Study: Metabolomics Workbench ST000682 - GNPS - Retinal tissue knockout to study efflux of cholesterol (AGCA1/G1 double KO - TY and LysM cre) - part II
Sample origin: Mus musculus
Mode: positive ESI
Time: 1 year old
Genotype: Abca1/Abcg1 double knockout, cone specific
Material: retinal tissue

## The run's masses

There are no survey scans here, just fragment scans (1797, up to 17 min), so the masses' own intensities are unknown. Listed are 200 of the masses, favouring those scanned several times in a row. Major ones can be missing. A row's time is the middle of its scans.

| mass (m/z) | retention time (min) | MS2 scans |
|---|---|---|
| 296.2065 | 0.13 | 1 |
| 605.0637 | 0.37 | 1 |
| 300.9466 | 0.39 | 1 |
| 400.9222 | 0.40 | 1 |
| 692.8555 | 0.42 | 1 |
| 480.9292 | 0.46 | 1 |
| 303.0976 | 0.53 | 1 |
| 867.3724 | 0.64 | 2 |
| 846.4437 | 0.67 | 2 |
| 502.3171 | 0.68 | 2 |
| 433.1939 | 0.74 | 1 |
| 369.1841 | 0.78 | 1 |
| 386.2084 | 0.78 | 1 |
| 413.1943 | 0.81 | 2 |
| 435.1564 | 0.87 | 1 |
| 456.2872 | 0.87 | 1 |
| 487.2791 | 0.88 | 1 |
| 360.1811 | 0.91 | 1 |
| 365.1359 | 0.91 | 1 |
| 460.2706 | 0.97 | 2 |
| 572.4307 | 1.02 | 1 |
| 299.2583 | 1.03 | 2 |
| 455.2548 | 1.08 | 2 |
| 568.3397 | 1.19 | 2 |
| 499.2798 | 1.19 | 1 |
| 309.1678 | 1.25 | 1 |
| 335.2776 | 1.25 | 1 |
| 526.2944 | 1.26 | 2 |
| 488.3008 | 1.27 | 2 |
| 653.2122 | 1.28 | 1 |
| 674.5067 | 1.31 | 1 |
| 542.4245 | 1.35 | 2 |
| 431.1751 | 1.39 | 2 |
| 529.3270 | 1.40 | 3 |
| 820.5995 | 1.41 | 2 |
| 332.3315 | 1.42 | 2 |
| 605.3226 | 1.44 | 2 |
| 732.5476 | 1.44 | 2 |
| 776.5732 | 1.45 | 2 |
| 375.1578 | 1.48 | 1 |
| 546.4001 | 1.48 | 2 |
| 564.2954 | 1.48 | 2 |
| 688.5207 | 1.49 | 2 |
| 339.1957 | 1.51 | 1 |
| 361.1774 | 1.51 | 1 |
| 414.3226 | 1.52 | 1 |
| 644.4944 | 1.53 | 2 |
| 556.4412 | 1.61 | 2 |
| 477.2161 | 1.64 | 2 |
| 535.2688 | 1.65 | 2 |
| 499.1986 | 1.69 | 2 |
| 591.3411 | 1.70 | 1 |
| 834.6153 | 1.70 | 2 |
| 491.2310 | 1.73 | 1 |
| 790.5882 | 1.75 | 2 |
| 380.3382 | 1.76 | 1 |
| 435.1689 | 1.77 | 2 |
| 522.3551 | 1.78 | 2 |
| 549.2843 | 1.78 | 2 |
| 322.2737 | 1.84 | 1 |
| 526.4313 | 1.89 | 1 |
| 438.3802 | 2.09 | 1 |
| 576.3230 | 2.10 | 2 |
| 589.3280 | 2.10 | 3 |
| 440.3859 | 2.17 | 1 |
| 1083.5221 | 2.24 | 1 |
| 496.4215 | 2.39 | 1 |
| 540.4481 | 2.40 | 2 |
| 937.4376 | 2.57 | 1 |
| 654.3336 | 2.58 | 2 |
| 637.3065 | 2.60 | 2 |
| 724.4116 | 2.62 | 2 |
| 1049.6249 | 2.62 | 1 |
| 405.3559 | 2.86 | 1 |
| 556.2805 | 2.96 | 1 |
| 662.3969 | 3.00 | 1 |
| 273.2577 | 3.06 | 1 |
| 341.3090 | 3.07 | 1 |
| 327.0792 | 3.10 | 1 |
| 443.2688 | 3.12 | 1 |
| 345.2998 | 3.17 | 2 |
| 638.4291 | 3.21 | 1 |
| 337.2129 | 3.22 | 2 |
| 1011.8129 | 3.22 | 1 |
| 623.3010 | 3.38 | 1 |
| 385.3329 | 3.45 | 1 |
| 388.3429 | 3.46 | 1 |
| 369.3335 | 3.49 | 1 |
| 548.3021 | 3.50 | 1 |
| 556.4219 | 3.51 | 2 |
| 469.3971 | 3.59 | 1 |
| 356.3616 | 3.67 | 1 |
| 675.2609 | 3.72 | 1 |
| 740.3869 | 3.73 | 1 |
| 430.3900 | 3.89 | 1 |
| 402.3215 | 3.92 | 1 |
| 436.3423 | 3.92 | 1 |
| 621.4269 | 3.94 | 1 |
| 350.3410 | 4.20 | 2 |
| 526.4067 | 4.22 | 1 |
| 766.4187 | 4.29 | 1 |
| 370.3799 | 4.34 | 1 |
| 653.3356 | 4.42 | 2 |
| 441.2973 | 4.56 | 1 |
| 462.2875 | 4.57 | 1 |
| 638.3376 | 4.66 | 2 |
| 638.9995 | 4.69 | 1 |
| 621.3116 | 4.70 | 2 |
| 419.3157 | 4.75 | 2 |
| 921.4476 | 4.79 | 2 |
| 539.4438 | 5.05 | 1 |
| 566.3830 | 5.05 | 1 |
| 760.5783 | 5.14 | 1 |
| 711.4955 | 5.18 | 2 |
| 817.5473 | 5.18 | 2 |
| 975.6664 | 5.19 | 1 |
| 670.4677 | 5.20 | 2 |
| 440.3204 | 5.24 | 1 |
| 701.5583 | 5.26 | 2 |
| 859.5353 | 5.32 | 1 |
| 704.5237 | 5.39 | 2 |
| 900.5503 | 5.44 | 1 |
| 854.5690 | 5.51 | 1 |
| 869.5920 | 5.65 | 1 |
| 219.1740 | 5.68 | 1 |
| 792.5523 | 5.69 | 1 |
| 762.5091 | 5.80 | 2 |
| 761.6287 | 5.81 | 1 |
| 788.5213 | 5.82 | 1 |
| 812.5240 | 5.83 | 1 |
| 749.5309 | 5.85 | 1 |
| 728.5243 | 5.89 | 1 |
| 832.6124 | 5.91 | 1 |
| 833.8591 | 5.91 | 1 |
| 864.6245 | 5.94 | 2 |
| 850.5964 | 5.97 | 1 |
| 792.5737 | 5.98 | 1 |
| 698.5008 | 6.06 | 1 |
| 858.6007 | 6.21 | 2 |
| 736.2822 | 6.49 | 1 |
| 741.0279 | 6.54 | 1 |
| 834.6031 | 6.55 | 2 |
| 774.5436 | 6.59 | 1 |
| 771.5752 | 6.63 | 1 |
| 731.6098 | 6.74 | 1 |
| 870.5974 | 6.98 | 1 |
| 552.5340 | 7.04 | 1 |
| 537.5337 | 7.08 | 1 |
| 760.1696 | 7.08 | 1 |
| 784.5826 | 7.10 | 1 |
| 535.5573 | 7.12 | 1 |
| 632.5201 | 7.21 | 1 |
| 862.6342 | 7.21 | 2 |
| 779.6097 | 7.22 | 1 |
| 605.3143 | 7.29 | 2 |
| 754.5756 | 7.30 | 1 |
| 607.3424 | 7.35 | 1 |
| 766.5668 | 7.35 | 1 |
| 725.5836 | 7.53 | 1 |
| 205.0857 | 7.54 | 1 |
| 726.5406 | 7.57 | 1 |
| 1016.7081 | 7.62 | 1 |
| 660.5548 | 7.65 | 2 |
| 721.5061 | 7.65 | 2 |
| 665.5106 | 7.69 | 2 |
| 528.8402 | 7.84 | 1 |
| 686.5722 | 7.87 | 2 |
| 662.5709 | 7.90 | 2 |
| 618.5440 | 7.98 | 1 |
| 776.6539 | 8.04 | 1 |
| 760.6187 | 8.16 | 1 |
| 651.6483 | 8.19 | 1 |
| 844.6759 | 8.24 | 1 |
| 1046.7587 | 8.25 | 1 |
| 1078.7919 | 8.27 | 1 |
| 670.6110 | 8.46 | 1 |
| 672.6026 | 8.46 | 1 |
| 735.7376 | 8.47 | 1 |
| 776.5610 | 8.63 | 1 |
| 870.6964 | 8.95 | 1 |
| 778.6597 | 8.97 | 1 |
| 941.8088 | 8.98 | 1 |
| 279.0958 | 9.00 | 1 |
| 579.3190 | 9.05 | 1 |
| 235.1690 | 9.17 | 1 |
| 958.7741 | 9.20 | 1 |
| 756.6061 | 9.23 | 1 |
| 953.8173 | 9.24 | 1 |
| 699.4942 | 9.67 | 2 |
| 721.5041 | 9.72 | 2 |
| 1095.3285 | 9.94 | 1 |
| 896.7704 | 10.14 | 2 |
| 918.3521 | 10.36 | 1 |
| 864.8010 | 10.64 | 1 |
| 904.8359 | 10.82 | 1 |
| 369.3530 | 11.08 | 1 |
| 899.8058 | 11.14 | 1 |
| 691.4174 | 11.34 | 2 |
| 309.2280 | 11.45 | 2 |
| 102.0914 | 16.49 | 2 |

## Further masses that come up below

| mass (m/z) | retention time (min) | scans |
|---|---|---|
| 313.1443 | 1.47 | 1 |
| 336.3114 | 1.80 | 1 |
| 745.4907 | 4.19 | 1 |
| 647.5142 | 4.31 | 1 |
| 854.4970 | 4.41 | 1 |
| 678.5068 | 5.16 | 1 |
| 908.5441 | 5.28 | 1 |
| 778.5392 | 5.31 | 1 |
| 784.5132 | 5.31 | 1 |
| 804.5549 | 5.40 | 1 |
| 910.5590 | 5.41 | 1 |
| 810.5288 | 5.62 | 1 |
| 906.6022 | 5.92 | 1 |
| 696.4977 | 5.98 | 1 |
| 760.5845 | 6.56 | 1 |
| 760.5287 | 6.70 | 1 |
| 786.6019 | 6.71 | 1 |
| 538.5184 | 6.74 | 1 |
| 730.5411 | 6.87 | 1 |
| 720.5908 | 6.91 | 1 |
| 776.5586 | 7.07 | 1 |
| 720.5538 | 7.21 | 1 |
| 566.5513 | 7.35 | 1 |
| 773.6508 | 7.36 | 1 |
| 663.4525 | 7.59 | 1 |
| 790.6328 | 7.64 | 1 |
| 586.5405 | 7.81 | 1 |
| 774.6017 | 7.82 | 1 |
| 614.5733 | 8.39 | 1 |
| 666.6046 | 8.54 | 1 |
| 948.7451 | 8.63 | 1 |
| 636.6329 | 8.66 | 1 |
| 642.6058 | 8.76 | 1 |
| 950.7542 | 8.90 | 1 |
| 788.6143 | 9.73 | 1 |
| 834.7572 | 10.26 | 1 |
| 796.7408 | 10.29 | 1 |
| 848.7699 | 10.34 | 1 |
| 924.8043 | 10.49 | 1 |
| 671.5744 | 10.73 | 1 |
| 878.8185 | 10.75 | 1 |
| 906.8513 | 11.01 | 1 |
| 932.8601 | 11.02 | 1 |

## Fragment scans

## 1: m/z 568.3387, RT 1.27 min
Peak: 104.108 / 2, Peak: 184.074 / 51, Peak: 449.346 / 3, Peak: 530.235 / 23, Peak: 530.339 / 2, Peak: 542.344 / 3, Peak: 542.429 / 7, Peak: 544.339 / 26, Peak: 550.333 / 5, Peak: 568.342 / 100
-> Fragments are those of a lysophosphatidylcholine. Mass fits LPC 22:6, C30H50NO7P, as [M+H]+.
Peak assignments: m/z 104.108 C5H14NO+ | m/z 184.074 C5H15NO4P+ | m/z 568.342 C30H51NO7P+ (precursor)

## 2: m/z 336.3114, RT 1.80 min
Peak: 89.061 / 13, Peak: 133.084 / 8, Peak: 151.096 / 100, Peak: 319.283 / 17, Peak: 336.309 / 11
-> [M+NH4]+ of C18H38O4; probably Triethylene Glycol Monododecyl Ether, CCCCCCCCCCCCOCCOCCOCCO or a near isomer. (p = 0.80). Likely class: Organooxygen compounds.
Peak assignments: m/z 151.096 C6H15O4+ (C12H27N lost) | m/z 319.283 C18H39O4+ (NH3 lost) | m/z 336.309 C18H42NO4+ (precursor)

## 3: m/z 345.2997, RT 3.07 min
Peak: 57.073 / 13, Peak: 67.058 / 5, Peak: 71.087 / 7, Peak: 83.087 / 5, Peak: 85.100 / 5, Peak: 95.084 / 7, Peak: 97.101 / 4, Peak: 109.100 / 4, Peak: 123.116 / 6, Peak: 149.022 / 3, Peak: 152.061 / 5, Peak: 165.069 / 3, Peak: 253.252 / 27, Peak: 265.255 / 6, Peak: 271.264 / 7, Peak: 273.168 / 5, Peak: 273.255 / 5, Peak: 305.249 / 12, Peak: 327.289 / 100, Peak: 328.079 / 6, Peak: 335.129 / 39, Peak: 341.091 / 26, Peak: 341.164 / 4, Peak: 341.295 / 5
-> Probably MG 17:0, C20H40O4, as [M+H]+. (p = 0.75).
Peak assignments: m/z 123.116 C9H15+ | m/z 253.252 C17H33O+ (C3H8O3 lost) | m/z 271.264 C17H35O2+ (C3H6O2 lost) | m/z 327.289 C20H39O3+ (H2O lost)

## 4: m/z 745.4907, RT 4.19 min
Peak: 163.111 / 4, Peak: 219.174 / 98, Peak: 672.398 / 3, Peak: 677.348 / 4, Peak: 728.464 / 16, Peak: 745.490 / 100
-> Tentatively CC(C)(C)c1cc(Cn2c(=O)n(Cc3cc(C(C)(C)C)c(O)c(C(C)(C)C)c3)c(=O)n(Cc3cc(C(C)(C)C)c(O)c(C(C)(C)C)c3)c2=O)ccc1O (C44H61N3O6, [M+NH4]+). (p = 0.67). Likely class: Benzene and substituted derivatives.
Peak assignments: m/z 219.174 C15H23O+ | m/z 728.464 C44H62N3O6+ (NH3 lost) | m/z 745.490 C44H65N4O6+ (precursor)
Structure candidates for C44H61N3O6 [M+NH4]+, most likely first: CC(C)(C)c1cc(Cn2c(=O)n(Cc3cc(C(C)(C)C)c(O)c(C(C)(C)C)c3)c(=O)n(Cc3cc(C(C)(C)C)c(O)c(C(C)(C)C)c3)c2=O)ccc1O: 0.67 | other: 0.33

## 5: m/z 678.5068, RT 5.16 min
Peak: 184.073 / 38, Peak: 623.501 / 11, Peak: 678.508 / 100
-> Level 3: PC 28:0 | C36H72NO8P | [M+H]+. Only the total of carbons and double bonds is known.
Peak assignments: m/z 184.073 C5H15NO4P+ | m/z 623.501 C34H72O7P+ (C2HNO lost) | m/z 678.508 C36H73NO8P+ (precursor)

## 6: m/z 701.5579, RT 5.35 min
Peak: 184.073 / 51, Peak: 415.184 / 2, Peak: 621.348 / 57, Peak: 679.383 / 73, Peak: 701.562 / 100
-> SM 34:2;O2, C39H77N2O6P, [M+H]+; sphingomyelin by its class-specific fragments.
Peak assignments: m/z 184.073 C5H15NO4P+ | m/z 701.562 C39H78N2O6P+ (precursor)

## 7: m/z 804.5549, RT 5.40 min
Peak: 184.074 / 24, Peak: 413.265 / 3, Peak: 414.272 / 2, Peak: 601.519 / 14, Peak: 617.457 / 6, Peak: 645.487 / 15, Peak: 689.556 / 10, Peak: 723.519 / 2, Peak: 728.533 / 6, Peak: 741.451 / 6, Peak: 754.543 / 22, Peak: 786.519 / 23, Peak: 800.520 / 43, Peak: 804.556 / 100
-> PC 38:7, C46H78NO8P, [M+H]+; phosphatidylcholine by its class-specific fragments. Sum composition; the individual chains are not resolved.
Peak assignments: m/z 184.074 C5H15NO4P+ | m/z 413.265 C19H42O7P+ | m/z 601.519 C39H69O4+ | m/z 786.519 C46H75O8P+• | m/z 804.556 C46H79NO8P+ (precursor)

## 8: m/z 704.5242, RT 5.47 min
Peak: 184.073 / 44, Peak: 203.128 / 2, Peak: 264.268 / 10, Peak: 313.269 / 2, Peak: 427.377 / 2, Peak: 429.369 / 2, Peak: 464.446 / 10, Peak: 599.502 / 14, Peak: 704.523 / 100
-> Lipid: PC 30:1 (C38H74NO8P, [M+H]+).
Peak assignments: m/z 184.073 C5H15NO4P+ | m/z 203.128 C10H19O4+ | m/z 264.268 C18H34N+ | m/z 427.377 C26H51O4+ | m/z 464.446 C30H58NO2+ | m/z 704.523 C38H75NO8P+ (precursor)

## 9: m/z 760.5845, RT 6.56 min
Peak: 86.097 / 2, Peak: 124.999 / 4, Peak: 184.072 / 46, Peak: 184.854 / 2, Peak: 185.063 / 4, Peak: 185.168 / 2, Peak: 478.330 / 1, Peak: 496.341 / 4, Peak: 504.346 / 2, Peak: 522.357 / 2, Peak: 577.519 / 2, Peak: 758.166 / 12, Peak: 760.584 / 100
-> PC 34:1, C42H82NO8P, [M+H]+; phosphatidylcholine by its class-specific fragments.
Peak assignments: m/z 124.999 C2H6O4P+ | m/z 184.072 C5H15NO4P+ | m/z 496.341 C24H51NO7P+ | m/z 577.519 C37H69O4+ (C5H14NO4P lost) | m/z 760.584 C42H83NO8P+ (precursor)

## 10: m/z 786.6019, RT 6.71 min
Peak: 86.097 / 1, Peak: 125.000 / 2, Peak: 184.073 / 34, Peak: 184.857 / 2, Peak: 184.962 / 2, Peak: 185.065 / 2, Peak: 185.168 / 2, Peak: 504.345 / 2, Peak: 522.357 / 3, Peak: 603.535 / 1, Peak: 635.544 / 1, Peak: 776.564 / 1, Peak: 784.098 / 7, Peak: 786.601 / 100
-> Fragments are those of a phosphatidylcholine. Mass fits PC 36:2, C44H84NO8P, as [M+H]+. Only the total of carbons and double bonds is known.
Peak assignments: m/z 125.000 C2H6O4P+ | m/z 184.073 C5H15NO4P+ | m/z 504.345 C26H51NO6P+ | m/z 522.357 C26H53NO7P+ | m/z 786.601 C44H85NO8P+ (precursor)

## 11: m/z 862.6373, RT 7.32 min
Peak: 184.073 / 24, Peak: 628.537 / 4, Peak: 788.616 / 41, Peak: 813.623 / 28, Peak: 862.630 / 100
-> phosphatidylcholine; PC 42:6; C50H88NO8P; [M+H]+.
Peak assignments: m/z 184.073 C5H15NO4P+ | m/z 862.630 C50H89NO8P+ (precursor)

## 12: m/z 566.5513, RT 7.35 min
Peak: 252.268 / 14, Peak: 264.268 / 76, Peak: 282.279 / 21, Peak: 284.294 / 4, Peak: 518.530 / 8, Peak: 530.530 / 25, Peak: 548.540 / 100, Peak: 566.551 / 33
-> [M+H]+ of Cer 18:1;O2/18:0, C36H71NO3 (rule-based lipid annotation).
Peak assignments: m/z 252.268 C17H34N+ | m/z 264.268 C18H34N+ | m/z 282.279 C18H36NO+ | m/z 518.530 C35H68NO+ (CH4O2 lost) | m/z 530.530 C36H68NO+ (2 H2O lost) | m/z 548.540 C36H70NO2+ (H2O lost) | m/z 566.551 C36H72NO3+ (precursor)

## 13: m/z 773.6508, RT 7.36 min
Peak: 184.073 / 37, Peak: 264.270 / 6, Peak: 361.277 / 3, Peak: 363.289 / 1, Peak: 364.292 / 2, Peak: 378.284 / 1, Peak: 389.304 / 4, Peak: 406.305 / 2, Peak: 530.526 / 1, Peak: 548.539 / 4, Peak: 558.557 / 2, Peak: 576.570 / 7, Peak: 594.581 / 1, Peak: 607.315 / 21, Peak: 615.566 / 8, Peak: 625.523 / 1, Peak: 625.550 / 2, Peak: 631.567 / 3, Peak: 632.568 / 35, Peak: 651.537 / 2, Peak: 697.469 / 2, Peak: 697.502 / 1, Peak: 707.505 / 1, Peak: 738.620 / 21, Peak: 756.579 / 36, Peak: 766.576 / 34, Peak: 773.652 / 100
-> [M+H]+ of SM 39:1;O2, C44H89N2O6P (rule-based lipid annotation).
Peak assignments: m/z 184.073 C5H15NO4P+ | m/z 264.270 C18H34N+ | m/z 389.304 C25H41O3+ | m/z 548.539 C36H70NO2+ | m/z 576.570 C38H74NO2+ (C6H16NO4P lost) | m/z 738.620 C44H85NO5P+ (H2O + NH3 lost) | m/z 773.652 C44H90N2O6P+ (precursor)

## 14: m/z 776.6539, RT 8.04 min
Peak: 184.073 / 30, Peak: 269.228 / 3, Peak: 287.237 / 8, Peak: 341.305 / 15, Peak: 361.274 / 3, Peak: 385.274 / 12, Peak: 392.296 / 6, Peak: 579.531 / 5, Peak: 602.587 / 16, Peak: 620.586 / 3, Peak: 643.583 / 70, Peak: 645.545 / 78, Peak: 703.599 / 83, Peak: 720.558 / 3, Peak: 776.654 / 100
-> Tentatively the lipid PC O-36:0 (C44H90NO7P, [M+H]+). (p = 0.58).
Peak assignments: m/z 184.073 C5H15NO4P+ | m/z 287.237 C20H31O+ | m/z 341.305 C21H41O3+ | m/z 579.531 C37H71O4+ | m/z 703.599 C41H84O6P+ (C3H7NO lost) | m/z 776.654 C44H91NO7P+ (precursor)

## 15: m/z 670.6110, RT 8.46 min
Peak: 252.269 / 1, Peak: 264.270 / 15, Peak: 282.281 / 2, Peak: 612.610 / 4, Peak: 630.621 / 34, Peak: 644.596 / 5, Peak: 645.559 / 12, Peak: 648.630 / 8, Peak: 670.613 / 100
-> Tentatively the lipid Cer 42:2;O2 (C42H81NO3, [M+Na]+). (p = 0.55).
Peak assignments: m/z 264.270 C18H34N+ | m/z 612.610 C42H78NO+ | m/z 630.621 C42H80NO2+ (HNaO lost) | m/z 670.613 C42H81NNaO3+ (precursor)

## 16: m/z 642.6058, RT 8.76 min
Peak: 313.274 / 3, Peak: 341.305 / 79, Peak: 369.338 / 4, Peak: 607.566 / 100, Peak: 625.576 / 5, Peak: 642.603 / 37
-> Level 3: DG 18:0_18:0 | C39H76O5 | [M+NH4]+.
Peak assignments: m/z 341.305 C21H41O3+ | m/z 607.566 C39H75O4+ (H2O + NH3 lost) | m/z 625.576 C39H77O5+ (NH3 lost) | m/z 642.603 C39H80NO5+ (precursor)

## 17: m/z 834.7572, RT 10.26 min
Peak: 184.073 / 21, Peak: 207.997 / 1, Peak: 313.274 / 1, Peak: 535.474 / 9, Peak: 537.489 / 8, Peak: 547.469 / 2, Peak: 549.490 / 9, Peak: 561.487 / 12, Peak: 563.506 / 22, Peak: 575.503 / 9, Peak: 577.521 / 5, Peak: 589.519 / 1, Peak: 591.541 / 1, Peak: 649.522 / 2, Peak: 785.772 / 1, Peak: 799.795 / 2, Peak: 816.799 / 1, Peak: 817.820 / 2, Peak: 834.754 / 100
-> triacylglycerol; TG 49:2; C52H96O6; [M+NH4]+. Only the total of carbons and double bonds is known.
Peak assignments: m/z 313.274 C19H37O3+ | m/z 535.474 C34H63O4+ | m/z 537.489 C34H65O4+ | m/z 547.469 C35H63O4+ | m/z 549.490 C35H65O4+ | m/z 561.487 C36H65O4+ | m/z 563.506 C36H67O4+ | m/z 575.503 C37H67O4+ | m/z 577.521 C37H69O4+ | m/z 589.519 C38H69O4+ | m/z 834.754 C52H100NO6+ (precursor)

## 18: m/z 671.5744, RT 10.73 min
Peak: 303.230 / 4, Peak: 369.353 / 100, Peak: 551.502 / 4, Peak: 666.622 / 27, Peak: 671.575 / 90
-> [M+Na]+ of CE 18:2, C45H76O2. Another ion of the same compound would help confirm this. (p = 0.92).
Peak assignments: m/z 369.353 C27H45+ | m/z 671.575 C45H76NaO2+ (precursor)

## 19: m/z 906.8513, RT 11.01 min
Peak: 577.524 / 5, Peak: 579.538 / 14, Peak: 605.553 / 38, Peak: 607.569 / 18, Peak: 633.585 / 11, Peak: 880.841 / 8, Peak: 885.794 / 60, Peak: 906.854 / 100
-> triacylglycerol; TG 54:1; C57H108O6; [M+NH4]+.
Peak assignments: m/z 579.538 C37H71O4+ | m/z 605.553 C39H73O4+ | m/z 607.569 C39H75O4+ | m/z 633.585 C41H77O4+ | m/z 906.854 C57H112NO6+ (precursor)

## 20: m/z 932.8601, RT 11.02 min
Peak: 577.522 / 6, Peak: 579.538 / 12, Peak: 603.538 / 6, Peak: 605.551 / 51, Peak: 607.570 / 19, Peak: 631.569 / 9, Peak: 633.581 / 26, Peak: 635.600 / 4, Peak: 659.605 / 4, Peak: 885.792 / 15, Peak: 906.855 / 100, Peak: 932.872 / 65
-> Level 3: TG 56:2 | C59H110O6 | [M+NH4]+.
Peak assignments: m/z 577.522 C37H69O4+ | m/z 579.538 C37H71O4+ | m/z 603.538 C39H71O4+ | m/z 605.551 C39H73O4+ | m/z 631.569 C41H75O4+ | m/z 633.581 C41H77O4+ | m/z 932.872 C59H114NO6+ (precursor)

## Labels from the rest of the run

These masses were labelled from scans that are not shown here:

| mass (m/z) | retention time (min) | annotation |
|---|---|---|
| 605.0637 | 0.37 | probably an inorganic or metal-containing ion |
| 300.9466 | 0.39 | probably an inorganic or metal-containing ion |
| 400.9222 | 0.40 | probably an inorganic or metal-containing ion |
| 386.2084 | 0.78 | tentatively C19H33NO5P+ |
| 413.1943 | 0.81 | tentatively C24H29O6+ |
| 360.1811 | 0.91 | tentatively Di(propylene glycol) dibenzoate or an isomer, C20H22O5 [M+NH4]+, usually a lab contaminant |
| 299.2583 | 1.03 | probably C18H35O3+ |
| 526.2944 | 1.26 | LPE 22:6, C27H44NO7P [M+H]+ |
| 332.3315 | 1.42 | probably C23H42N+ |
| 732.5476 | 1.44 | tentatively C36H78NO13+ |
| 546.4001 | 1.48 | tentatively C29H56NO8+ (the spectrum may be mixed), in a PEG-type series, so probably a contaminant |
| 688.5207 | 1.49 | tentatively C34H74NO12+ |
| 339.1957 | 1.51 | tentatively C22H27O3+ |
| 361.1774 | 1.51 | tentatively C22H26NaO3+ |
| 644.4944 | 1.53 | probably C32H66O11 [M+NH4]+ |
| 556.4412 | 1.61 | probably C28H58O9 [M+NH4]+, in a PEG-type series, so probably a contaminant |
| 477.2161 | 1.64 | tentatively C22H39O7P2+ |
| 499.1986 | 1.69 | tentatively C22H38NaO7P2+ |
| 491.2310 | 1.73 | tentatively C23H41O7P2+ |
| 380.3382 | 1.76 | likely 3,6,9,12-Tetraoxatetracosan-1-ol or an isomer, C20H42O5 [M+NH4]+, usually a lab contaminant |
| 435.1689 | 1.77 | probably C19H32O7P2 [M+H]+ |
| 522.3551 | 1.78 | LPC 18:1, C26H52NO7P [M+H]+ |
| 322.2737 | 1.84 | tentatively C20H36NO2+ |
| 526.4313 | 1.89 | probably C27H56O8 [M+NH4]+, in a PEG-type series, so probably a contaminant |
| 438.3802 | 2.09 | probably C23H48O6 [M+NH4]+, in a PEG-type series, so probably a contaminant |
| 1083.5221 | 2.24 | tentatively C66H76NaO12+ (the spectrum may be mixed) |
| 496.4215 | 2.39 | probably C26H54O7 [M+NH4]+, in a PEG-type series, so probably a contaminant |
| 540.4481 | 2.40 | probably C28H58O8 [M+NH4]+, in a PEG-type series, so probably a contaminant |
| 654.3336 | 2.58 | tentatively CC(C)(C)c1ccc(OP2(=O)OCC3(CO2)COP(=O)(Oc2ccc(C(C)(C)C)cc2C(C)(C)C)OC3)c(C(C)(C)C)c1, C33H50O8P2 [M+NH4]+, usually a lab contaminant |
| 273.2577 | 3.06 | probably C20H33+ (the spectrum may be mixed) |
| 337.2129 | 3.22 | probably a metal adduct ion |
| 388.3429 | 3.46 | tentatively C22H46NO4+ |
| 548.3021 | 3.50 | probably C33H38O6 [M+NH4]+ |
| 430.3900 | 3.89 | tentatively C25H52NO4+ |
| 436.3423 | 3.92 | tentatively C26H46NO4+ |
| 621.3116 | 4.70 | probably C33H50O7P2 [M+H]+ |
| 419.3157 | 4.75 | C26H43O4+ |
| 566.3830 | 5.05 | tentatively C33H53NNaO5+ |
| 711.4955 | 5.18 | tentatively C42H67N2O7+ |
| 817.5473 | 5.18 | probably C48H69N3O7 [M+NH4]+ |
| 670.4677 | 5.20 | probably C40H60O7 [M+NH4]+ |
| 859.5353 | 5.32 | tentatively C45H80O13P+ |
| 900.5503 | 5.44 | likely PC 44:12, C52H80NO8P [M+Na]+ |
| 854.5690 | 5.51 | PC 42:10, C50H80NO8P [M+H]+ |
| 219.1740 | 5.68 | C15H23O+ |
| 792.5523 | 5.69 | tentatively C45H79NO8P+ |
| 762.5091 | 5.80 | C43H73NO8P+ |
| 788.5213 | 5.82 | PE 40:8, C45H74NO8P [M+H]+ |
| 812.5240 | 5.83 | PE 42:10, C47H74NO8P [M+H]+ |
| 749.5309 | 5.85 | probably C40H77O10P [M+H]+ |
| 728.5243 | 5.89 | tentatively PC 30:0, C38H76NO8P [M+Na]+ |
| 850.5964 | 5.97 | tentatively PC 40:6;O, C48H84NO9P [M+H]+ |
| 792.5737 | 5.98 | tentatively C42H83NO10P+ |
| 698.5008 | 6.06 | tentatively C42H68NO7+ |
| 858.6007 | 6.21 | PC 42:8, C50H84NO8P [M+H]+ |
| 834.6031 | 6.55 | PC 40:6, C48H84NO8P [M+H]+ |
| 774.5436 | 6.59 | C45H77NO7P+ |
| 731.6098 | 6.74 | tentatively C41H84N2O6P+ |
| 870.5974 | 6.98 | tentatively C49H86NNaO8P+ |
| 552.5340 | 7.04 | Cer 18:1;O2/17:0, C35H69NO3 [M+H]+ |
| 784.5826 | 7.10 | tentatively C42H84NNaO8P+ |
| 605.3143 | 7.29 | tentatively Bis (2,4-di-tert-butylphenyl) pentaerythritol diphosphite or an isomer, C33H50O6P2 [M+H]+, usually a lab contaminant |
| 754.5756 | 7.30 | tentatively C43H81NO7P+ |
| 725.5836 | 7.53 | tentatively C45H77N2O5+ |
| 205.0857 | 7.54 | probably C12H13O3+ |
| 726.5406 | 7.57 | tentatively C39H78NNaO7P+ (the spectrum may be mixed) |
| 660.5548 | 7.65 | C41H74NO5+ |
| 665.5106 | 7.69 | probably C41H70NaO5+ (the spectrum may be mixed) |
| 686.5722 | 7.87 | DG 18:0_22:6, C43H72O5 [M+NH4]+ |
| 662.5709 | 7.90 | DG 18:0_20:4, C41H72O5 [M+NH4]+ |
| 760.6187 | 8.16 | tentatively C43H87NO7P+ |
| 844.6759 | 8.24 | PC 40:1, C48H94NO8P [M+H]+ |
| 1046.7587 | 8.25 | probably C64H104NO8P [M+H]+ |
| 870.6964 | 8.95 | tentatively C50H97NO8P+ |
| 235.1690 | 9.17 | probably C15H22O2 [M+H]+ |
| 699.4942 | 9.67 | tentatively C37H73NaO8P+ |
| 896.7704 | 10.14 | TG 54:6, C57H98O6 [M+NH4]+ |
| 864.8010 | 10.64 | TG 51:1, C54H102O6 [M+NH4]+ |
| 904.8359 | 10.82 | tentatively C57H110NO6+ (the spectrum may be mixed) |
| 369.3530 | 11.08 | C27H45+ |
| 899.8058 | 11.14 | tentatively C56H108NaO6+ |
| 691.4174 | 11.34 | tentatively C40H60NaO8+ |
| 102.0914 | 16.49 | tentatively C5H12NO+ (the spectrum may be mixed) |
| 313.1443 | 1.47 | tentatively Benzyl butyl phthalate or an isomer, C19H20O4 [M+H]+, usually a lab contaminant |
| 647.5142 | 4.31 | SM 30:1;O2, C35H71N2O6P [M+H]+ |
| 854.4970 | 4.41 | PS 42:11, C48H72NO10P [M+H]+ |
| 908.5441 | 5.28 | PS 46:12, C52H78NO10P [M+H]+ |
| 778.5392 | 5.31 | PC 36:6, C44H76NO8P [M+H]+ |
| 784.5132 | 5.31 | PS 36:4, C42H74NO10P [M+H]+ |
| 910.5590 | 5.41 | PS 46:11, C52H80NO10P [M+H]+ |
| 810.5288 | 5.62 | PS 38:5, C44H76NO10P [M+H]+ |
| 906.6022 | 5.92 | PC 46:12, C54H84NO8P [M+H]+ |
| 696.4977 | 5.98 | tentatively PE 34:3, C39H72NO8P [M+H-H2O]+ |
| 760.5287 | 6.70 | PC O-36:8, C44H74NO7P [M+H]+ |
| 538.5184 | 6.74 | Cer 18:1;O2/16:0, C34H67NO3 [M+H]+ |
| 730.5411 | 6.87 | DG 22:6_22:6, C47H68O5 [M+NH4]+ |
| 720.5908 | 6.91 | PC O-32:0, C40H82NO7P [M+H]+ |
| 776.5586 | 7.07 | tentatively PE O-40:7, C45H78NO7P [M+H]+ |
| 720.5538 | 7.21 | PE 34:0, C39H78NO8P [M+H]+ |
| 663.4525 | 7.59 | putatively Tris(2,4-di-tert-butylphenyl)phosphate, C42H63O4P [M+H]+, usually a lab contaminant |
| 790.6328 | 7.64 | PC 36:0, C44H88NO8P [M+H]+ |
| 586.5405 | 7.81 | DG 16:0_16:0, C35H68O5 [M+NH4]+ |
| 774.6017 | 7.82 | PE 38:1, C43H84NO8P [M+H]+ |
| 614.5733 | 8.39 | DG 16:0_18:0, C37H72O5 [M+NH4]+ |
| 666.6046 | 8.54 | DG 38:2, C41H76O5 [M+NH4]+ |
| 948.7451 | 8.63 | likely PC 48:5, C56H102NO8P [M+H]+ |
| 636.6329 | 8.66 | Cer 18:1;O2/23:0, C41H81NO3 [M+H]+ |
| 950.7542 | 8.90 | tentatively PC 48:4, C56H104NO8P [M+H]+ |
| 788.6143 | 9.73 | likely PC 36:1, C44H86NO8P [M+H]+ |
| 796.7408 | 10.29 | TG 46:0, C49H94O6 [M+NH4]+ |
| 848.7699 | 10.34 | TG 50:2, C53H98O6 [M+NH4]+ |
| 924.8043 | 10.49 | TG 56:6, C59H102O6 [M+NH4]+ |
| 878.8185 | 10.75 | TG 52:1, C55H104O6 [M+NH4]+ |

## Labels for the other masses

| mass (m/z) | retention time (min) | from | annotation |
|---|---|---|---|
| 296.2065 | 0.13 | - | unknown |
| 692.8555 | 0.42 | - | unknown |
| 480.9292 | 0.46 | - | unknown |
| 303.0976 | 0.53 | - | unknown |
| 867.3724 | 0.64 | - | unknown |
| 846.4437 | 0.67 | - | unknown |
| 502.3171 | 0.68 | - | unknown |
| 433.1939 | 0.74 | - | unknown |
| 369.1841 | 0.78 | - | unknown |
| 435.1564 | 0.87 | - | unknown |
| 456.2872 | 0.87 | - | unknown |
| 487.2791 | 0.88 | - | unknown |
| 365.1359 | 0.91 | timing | probably [M+Na]+ of the molecule that gives 360.1811 (tentatively Di(propylene glycol) dibenzoate or an isomer), usually a lab contaminant |
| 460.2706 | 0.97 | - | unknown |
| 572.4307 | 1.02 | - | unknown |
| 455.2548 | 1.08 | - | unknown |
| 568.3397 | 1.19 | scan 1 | LPC 22:6, C30H50NO7P [M+H]+ |
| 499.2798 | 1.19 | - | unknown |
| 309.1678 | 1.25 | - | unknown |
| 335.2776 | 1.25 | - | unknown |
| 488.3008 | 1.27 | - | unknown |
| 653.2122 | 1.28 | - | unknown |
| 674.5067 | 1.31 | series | probably an ethoxylated polymer, one of a series with steps of C2H4O |
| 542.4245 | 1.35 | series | probably an ethoxylated polymer, one of a series with steps of C2H4O |
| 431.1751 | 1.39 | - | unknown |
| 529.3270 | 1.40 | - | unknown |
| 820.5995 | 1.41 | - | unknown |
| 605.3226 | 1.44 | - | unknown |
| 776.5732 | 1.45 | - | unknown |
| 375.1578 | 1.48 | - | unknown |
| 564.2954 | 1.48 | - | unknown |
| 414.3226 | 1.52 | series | probably an ethoxylated polymer, one of a series with steps of C2H4O |
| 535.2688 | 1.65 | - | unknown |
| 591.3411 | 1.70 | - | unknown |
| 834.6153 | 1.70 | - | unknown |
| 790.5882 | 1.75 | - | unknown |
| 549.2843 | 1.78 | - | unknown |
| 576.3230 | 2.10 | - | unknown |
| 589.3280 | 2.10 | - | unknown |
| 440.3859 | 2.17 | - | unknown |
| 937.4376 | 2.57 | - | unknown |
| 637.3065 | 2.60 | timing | probably [M+H]+ of the molecule that gives 654.3336 (C33H50O8P2), usually a lab contaminant |
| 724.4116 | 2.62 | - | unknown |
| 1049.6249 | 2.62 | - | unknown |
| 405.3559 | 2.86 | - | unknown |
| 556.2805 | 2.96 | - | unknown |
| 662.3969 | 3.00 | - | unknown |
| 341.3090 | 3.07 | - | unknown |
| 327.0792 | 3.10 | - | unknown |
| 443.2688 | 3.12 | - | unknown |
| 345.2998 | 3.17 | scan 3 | likely MG 17:0, C20H40O4 [M+H]+ |
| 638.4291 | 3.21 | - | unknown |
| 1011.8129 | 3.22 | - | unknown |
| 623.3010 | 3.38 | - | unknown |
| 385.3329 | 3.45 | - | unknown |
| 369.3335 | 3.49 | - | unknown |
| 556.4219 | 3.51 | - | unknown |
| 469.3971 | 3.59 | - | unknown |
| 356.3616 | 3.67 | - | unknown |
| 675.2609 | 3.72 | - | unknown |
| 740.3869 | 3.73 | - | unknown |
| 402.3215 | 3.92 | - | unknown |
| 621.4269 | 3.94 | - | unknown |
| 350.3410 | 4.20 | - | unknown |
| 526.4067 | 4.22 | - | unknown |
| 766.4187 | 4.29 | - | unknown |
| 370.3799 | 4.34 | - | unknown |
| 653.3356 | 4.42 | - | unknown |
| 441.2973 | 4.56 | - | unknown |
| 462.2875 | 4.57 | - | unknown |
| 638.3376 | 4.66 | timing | probably [M+NH4]+ of the molecule that gives 621.3116 (C33H50O7P2) |
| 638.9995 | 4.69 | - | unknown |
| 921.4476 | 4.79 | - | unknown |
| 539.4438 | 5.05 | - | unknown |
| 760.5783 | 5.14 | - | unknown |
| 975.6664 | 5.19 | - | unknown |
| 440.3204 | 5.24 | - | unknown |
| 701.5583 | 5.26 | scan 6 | SM 34:2;O2, C39H77N2O6P [M+H]+ |
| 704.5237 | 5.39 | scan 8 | PC 30:1, C38H74NO8P [M+H]+ |
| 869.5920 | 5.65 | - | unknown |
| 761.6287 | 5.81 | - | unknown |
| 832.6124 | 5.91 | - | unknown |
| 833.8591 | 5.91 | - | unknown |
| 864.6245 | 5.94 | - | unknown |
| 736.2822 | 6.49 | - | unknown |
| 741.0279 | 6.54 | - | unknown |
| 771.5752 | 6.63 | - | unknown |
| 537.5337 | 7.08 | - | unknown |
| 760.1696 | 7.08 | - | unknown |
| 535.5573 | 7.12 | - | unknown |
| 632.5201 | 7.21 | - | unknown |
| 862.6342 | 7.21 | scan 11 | PC 42:6, C50H88NO8P [M+H]+ |
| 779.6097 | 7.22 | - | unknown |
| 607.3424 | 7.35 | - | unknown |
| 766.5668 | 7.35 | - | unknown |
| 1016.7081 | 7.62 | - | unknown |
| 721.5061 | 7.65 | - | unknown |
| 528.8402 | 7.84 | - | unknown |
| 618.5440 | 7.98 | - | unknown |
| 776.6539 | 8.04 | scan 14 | tentatively PC O-36:0, C44H90NO7P [M+H]+ |
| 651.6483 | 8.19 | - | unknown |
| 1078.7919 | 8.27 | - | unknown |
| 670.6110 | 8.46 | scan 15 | tentatively Cer 42:2;O2, C42H81NO3 [M+Na]+ |
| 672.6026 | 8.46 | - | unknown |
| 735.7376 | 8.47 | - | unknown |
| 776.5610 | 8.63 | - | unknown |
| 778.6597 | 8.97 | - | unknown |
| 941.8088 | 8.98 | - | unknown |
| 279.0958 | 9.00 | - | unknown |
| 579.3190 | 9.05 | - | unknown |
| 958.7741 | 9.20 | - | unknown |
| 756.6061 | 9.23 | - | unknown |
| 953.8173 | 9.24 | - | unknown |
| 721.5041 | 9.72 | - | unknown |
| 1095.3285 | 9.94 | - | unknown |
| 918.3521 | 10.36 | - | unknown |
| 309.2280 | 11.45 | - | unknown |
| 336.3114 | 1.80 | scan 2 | likely Triethylene Glycol Monododecyl Ether or an isomer, C18H38O4 [M+NH4]+, usually a lab contaminant |
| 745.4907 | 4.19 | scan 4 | tentatively CC(C)(C)c1cc(Cn2c(=O)n(Cc3cc(C(C)(C)C)c(O)c(C(C)(C)C)c3)c(=O)n(Cc3cc(C(C)(C)C)c(O)c(C(C)(C)C)c3)c2=O)ccc1O, C44H61N3O6 [M+NH4]+, usually a lab contaminant |
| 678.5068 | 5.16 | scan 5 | PC 28:0, C36H72NO8P [M+H]+ |
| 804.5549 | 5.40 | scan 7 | PC 38:7, C46H78NO8P [M+H]+ |
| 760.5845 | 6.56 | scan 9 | PC 34:1, C42H82NO8P [M+H]+ |
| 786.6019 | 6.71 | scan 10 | PC 36:2, C44H84NO8P [M+H]+ |
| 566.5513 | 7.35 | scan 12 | Cer 18:1;O2/18:0, C36H71NO3 [M+H]+ |
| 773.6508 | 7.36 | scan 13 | SM 39:1;O2, C44H89N2O6P [M+H]+ |
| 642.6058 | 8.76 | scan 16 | DG 18:0_18:0, C39H76O5 [M+NH4]+ |
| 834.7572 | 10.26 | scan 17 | TG 49:2, C52H96O6 [M+NH4]+ |
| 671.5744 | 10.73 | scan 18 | likely CE 18:2, C45H76O2 [M+Na]+ |
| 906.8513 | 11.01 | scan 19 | TG 54:1, C57H108O6 [M+NH4]+ |
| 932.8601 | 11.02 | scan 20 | TG 56:2, C59H110O6 [M+NH4]+ |

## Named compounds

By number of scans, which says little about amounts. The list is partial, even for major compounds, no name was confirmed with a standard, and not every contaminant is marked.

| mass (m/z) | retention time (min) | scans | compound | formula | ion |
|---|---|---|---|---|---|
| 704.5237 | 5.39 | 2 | PC 30:1 | C38H74NO8P | [M+H]+ |
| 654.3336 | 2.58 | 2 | tentatively CC(C)(C)c1ccc(OP2(=O)OCC3(CO2)COP(=O)(Oc2ccc(C(C)(C)C)cc2C(C)(C)C)OC3)c(C(C)(C)C)c1, usually a lab contaminant | C33H50O8P2 | [M+NH4]+ |
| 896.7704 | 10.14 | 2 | TG 54:6 | C57H98O6 | [M+NH4]+ |
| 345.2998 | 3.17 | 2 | likely MG 17:0 | C20H40O4 | [M+H]+ |
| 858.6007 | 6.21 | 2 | PC 42:8 | C50H84NO8P | [M+H]+ |
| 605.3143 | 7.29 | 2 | tentatively Bis (2,4-di-tert-butylphenyl) pentaerythritol diphosphite or an isomer, usually a lab contaminant | C33H50O6P2 | [M+H]+ |
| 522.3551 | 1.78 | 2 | LPC 18:1 | C26H52NO7P | [M+H]+ |
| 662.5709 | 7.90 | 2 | DG 18:0_20:4 | C41H72O5 | [M+NH4]+ |
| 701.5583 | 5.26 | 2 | SM 34:2;O2 | C39H77N2O6P | [M+H]+ |
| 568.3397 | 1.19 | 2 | LPC 22:6 | C30H50NO7P | [M+H]+ |
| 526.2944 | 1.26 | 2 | LPE 22:6 | C27H44NO7P | [M+H]+ |
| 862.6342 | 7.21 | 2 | PC 42:6 | C50H88NO8P | [M+H]+ |
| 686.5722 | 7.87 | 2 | DG 18:0_22:6 | C43H72O5 | [M+NH4]+ |
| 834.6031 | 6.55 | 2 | PC 40:6 | C48H84NO8P | [M+H]+ |
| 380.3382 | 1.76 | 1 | likely 3,6,9,12-Tetraoxatetracosan-1-ol or an isomer, usually a lab contaminant | C20H42O5 | [M+NH4]+ |
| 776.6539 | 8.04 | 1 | tentatively PC O-36:0 | C44H90NO7P | [M+H]+ |
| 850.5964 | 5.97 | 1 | tentatively PC 40:6;O | C48H84NO9P | [M+H]+ |
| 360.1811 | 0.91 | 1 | tentatively Di(propylene glycol) dibenzoate or an isomer, usually a lab contaminant | C20H22O5 | [M+NH4]+ |
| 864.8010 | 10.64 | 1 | TG 51:1 | C54H102O6 | [M+NH4]+ |
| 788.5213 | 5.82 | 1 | PE 40:8 | C45H74NO8P | [M+H]+ |
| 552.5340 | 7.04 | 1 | Cer 18:1;O2/17:0 | C35H69NO3 | [M+H]+ |
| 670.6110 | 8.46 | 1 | tentatively Cer 42:2;O2 | C42H81NO3 | [M+Na]+ |
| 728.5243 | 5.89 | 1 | tentatively PC 30:0 | C38H76NO8P | [M+Na]+ |
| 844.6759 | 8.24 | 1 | PC 40:1 | C48H94NO8P | [M+H]+ |
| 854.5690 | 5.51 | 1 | PC 42:10 | C50H80NO8P | [M+H]+ |
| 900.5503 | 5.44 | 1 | likely PC 44:12 | C52H80NO8P | [M+Na]+ |
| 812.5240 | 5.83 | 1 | PE 42:10 | C47H74NO8P | [M+H]+ |
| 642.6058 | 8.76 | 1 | DG 18:0_18:0 | C39H76O5 | [M+NH4]+ |
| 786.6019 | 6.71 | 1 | PC 36:2 | C44H84NO8P | [M+H]+ |
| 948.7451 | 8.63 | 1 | likely PC 48:5 | C56H102NO8P | [M+H]+ |
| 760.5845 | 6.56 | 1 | PC 34:1 | C42H82NO8P | [M+H]+ |
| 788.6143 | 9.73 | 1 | likely PC 36:1 | C44H86NO8P | [M+H]+ |
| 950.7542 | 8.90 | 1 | tentatively PC 48:4 | C56H104NO8P | [M+H]+ |
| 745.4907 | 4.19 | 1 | tentatively CC(C)(C)c1cc(Cn2c(=O)n(Cc3cc(C(C)(C)C)c(O)c(C(C)(C)C)c3)c(=O)n(Cc3cc(C(C)(C)C)c(O)c(C(C)(C)C)c3)c2=O)ccc1O, usually a lab contaminant | C44H61N3O6 | [M+NH4]+ |
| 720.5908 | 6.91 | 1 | PC O-32:0 | C40H82NO7P | [M+H]+ |
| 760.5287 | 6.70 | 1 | PC O-36:8 | C44H74NO7P | [M+H]+ |
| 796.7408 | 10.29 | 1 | TG 46:0 | C49H94O6 | [M+NH4]+ |
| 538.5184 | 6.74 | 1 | Cer 18:1;O2/16:0 | C34H67NO3 | [M+H]+ |
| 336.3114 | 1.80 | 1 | likely Triethylene Glycol Monododecyl Ether or an isomer, usually a lab contaminant | C18H38O4 | [M+NH4]+ |
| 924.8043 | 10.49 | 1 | TG 56:6 | C59H102O6 | [M+NH4]+ |
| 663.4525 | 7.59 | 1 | putatively Tris(2,4-di-tert-butylphenyl)phosphate, usually a lab contaminant | C42H63O4P | [M+H]+ |
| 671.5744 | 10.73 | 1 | likely CE 18:2 | C45H76O2 | [M+Na]+ |
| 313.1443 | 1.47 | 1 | tentatively Benzyl butyl phthalate or an isomer, usually a lab contaminant | C19H20O4 | [M+H]+ |
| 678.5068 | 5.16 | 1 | PC 28:0 | C36H72NO8P | [M+H]+ |
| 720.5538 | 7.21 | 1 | PE 34:0 | C39H78NO8P | [M+H]+ |
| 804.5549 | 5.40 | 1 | PC 38:7 | C46H78NO8P | [M+H]+ |
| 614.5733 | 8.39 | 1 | DG 16:0_18:0 | C37H72O5 | [M+NH4]+ |
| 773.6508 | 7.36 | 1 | SM 39:1;O2 | C44H89N2O6P | [M+H]+ |
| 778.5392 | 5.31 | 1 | PC 36:6 | C44H76NO8P | [M+H]+ |
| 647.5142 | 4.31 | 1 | SM 30:1;O2 | C35H71N2O6P | [M+H]+ |
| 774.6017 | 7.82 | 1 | PE 38:1 | C43H84NO8P | [M+H]+ |
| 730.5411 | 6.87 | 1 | DG 22:6_22:6 | C47H68O5 | [M+NH4]+ |
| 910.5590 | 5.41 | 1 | PS 46:11 | C52H80NO10P | [M+H]+ |
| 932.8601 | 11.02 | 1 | TG 56:2 | C59H110O6 | [M+NH4]+ |
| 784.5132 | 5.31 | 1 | PS 36:4 | C42H74NO10P | [M+H]+ |
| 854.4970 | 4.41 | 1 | PS 42:11 | C48H72NO10P | [M+H]+ |
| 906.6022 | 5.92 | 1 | PC 46:12 | C54H84NO8P | [M+H]+ |
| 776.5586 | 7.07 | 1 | tentatively PE O-40:7 | C45H78NO7P | [M+H]+ |
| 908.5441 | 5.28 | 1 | PS 46:12 | C52H78NO10P | [M+H]+ |
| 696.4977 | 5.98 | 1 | tentatively PE 34:3 | C39H72NO8P | [M+H-H2O]+ |
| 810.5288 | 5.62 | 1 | PS 38:5 | C44H76NO10P | [M+H]+ |
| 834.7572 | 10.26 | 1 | TG 49:2 | C52H96O6 | [M+NH4]+ |
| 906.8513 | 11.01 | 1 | TG 54:1 | C57H108O6 | [M+NH4]+ |
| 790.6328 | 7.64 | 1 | PC 36:0 | C44H88NO8P | [M+H]+ |
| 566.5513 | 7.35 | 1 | Cer 18:1;O2/18:0 | C36H71NO3 | [M+H]+ |
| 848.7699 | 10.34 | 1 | TG 50:2 | C53H98O6 | [M+NH4]+ |
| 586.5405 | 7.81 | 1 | DG 16:0_16:0 | C35H68O5 | [M+NH4]+ |
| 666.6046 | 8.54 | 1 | DG 38:2 | C41H76O5 | [M+NH4]+ |
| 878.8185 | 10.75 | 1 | TG 52:1 | C55H104O6 | [M+NH4]+ |
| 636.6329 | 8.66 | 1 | Cer 18:1;O2/23:0 | C41H81NO3 | [M+H]+ |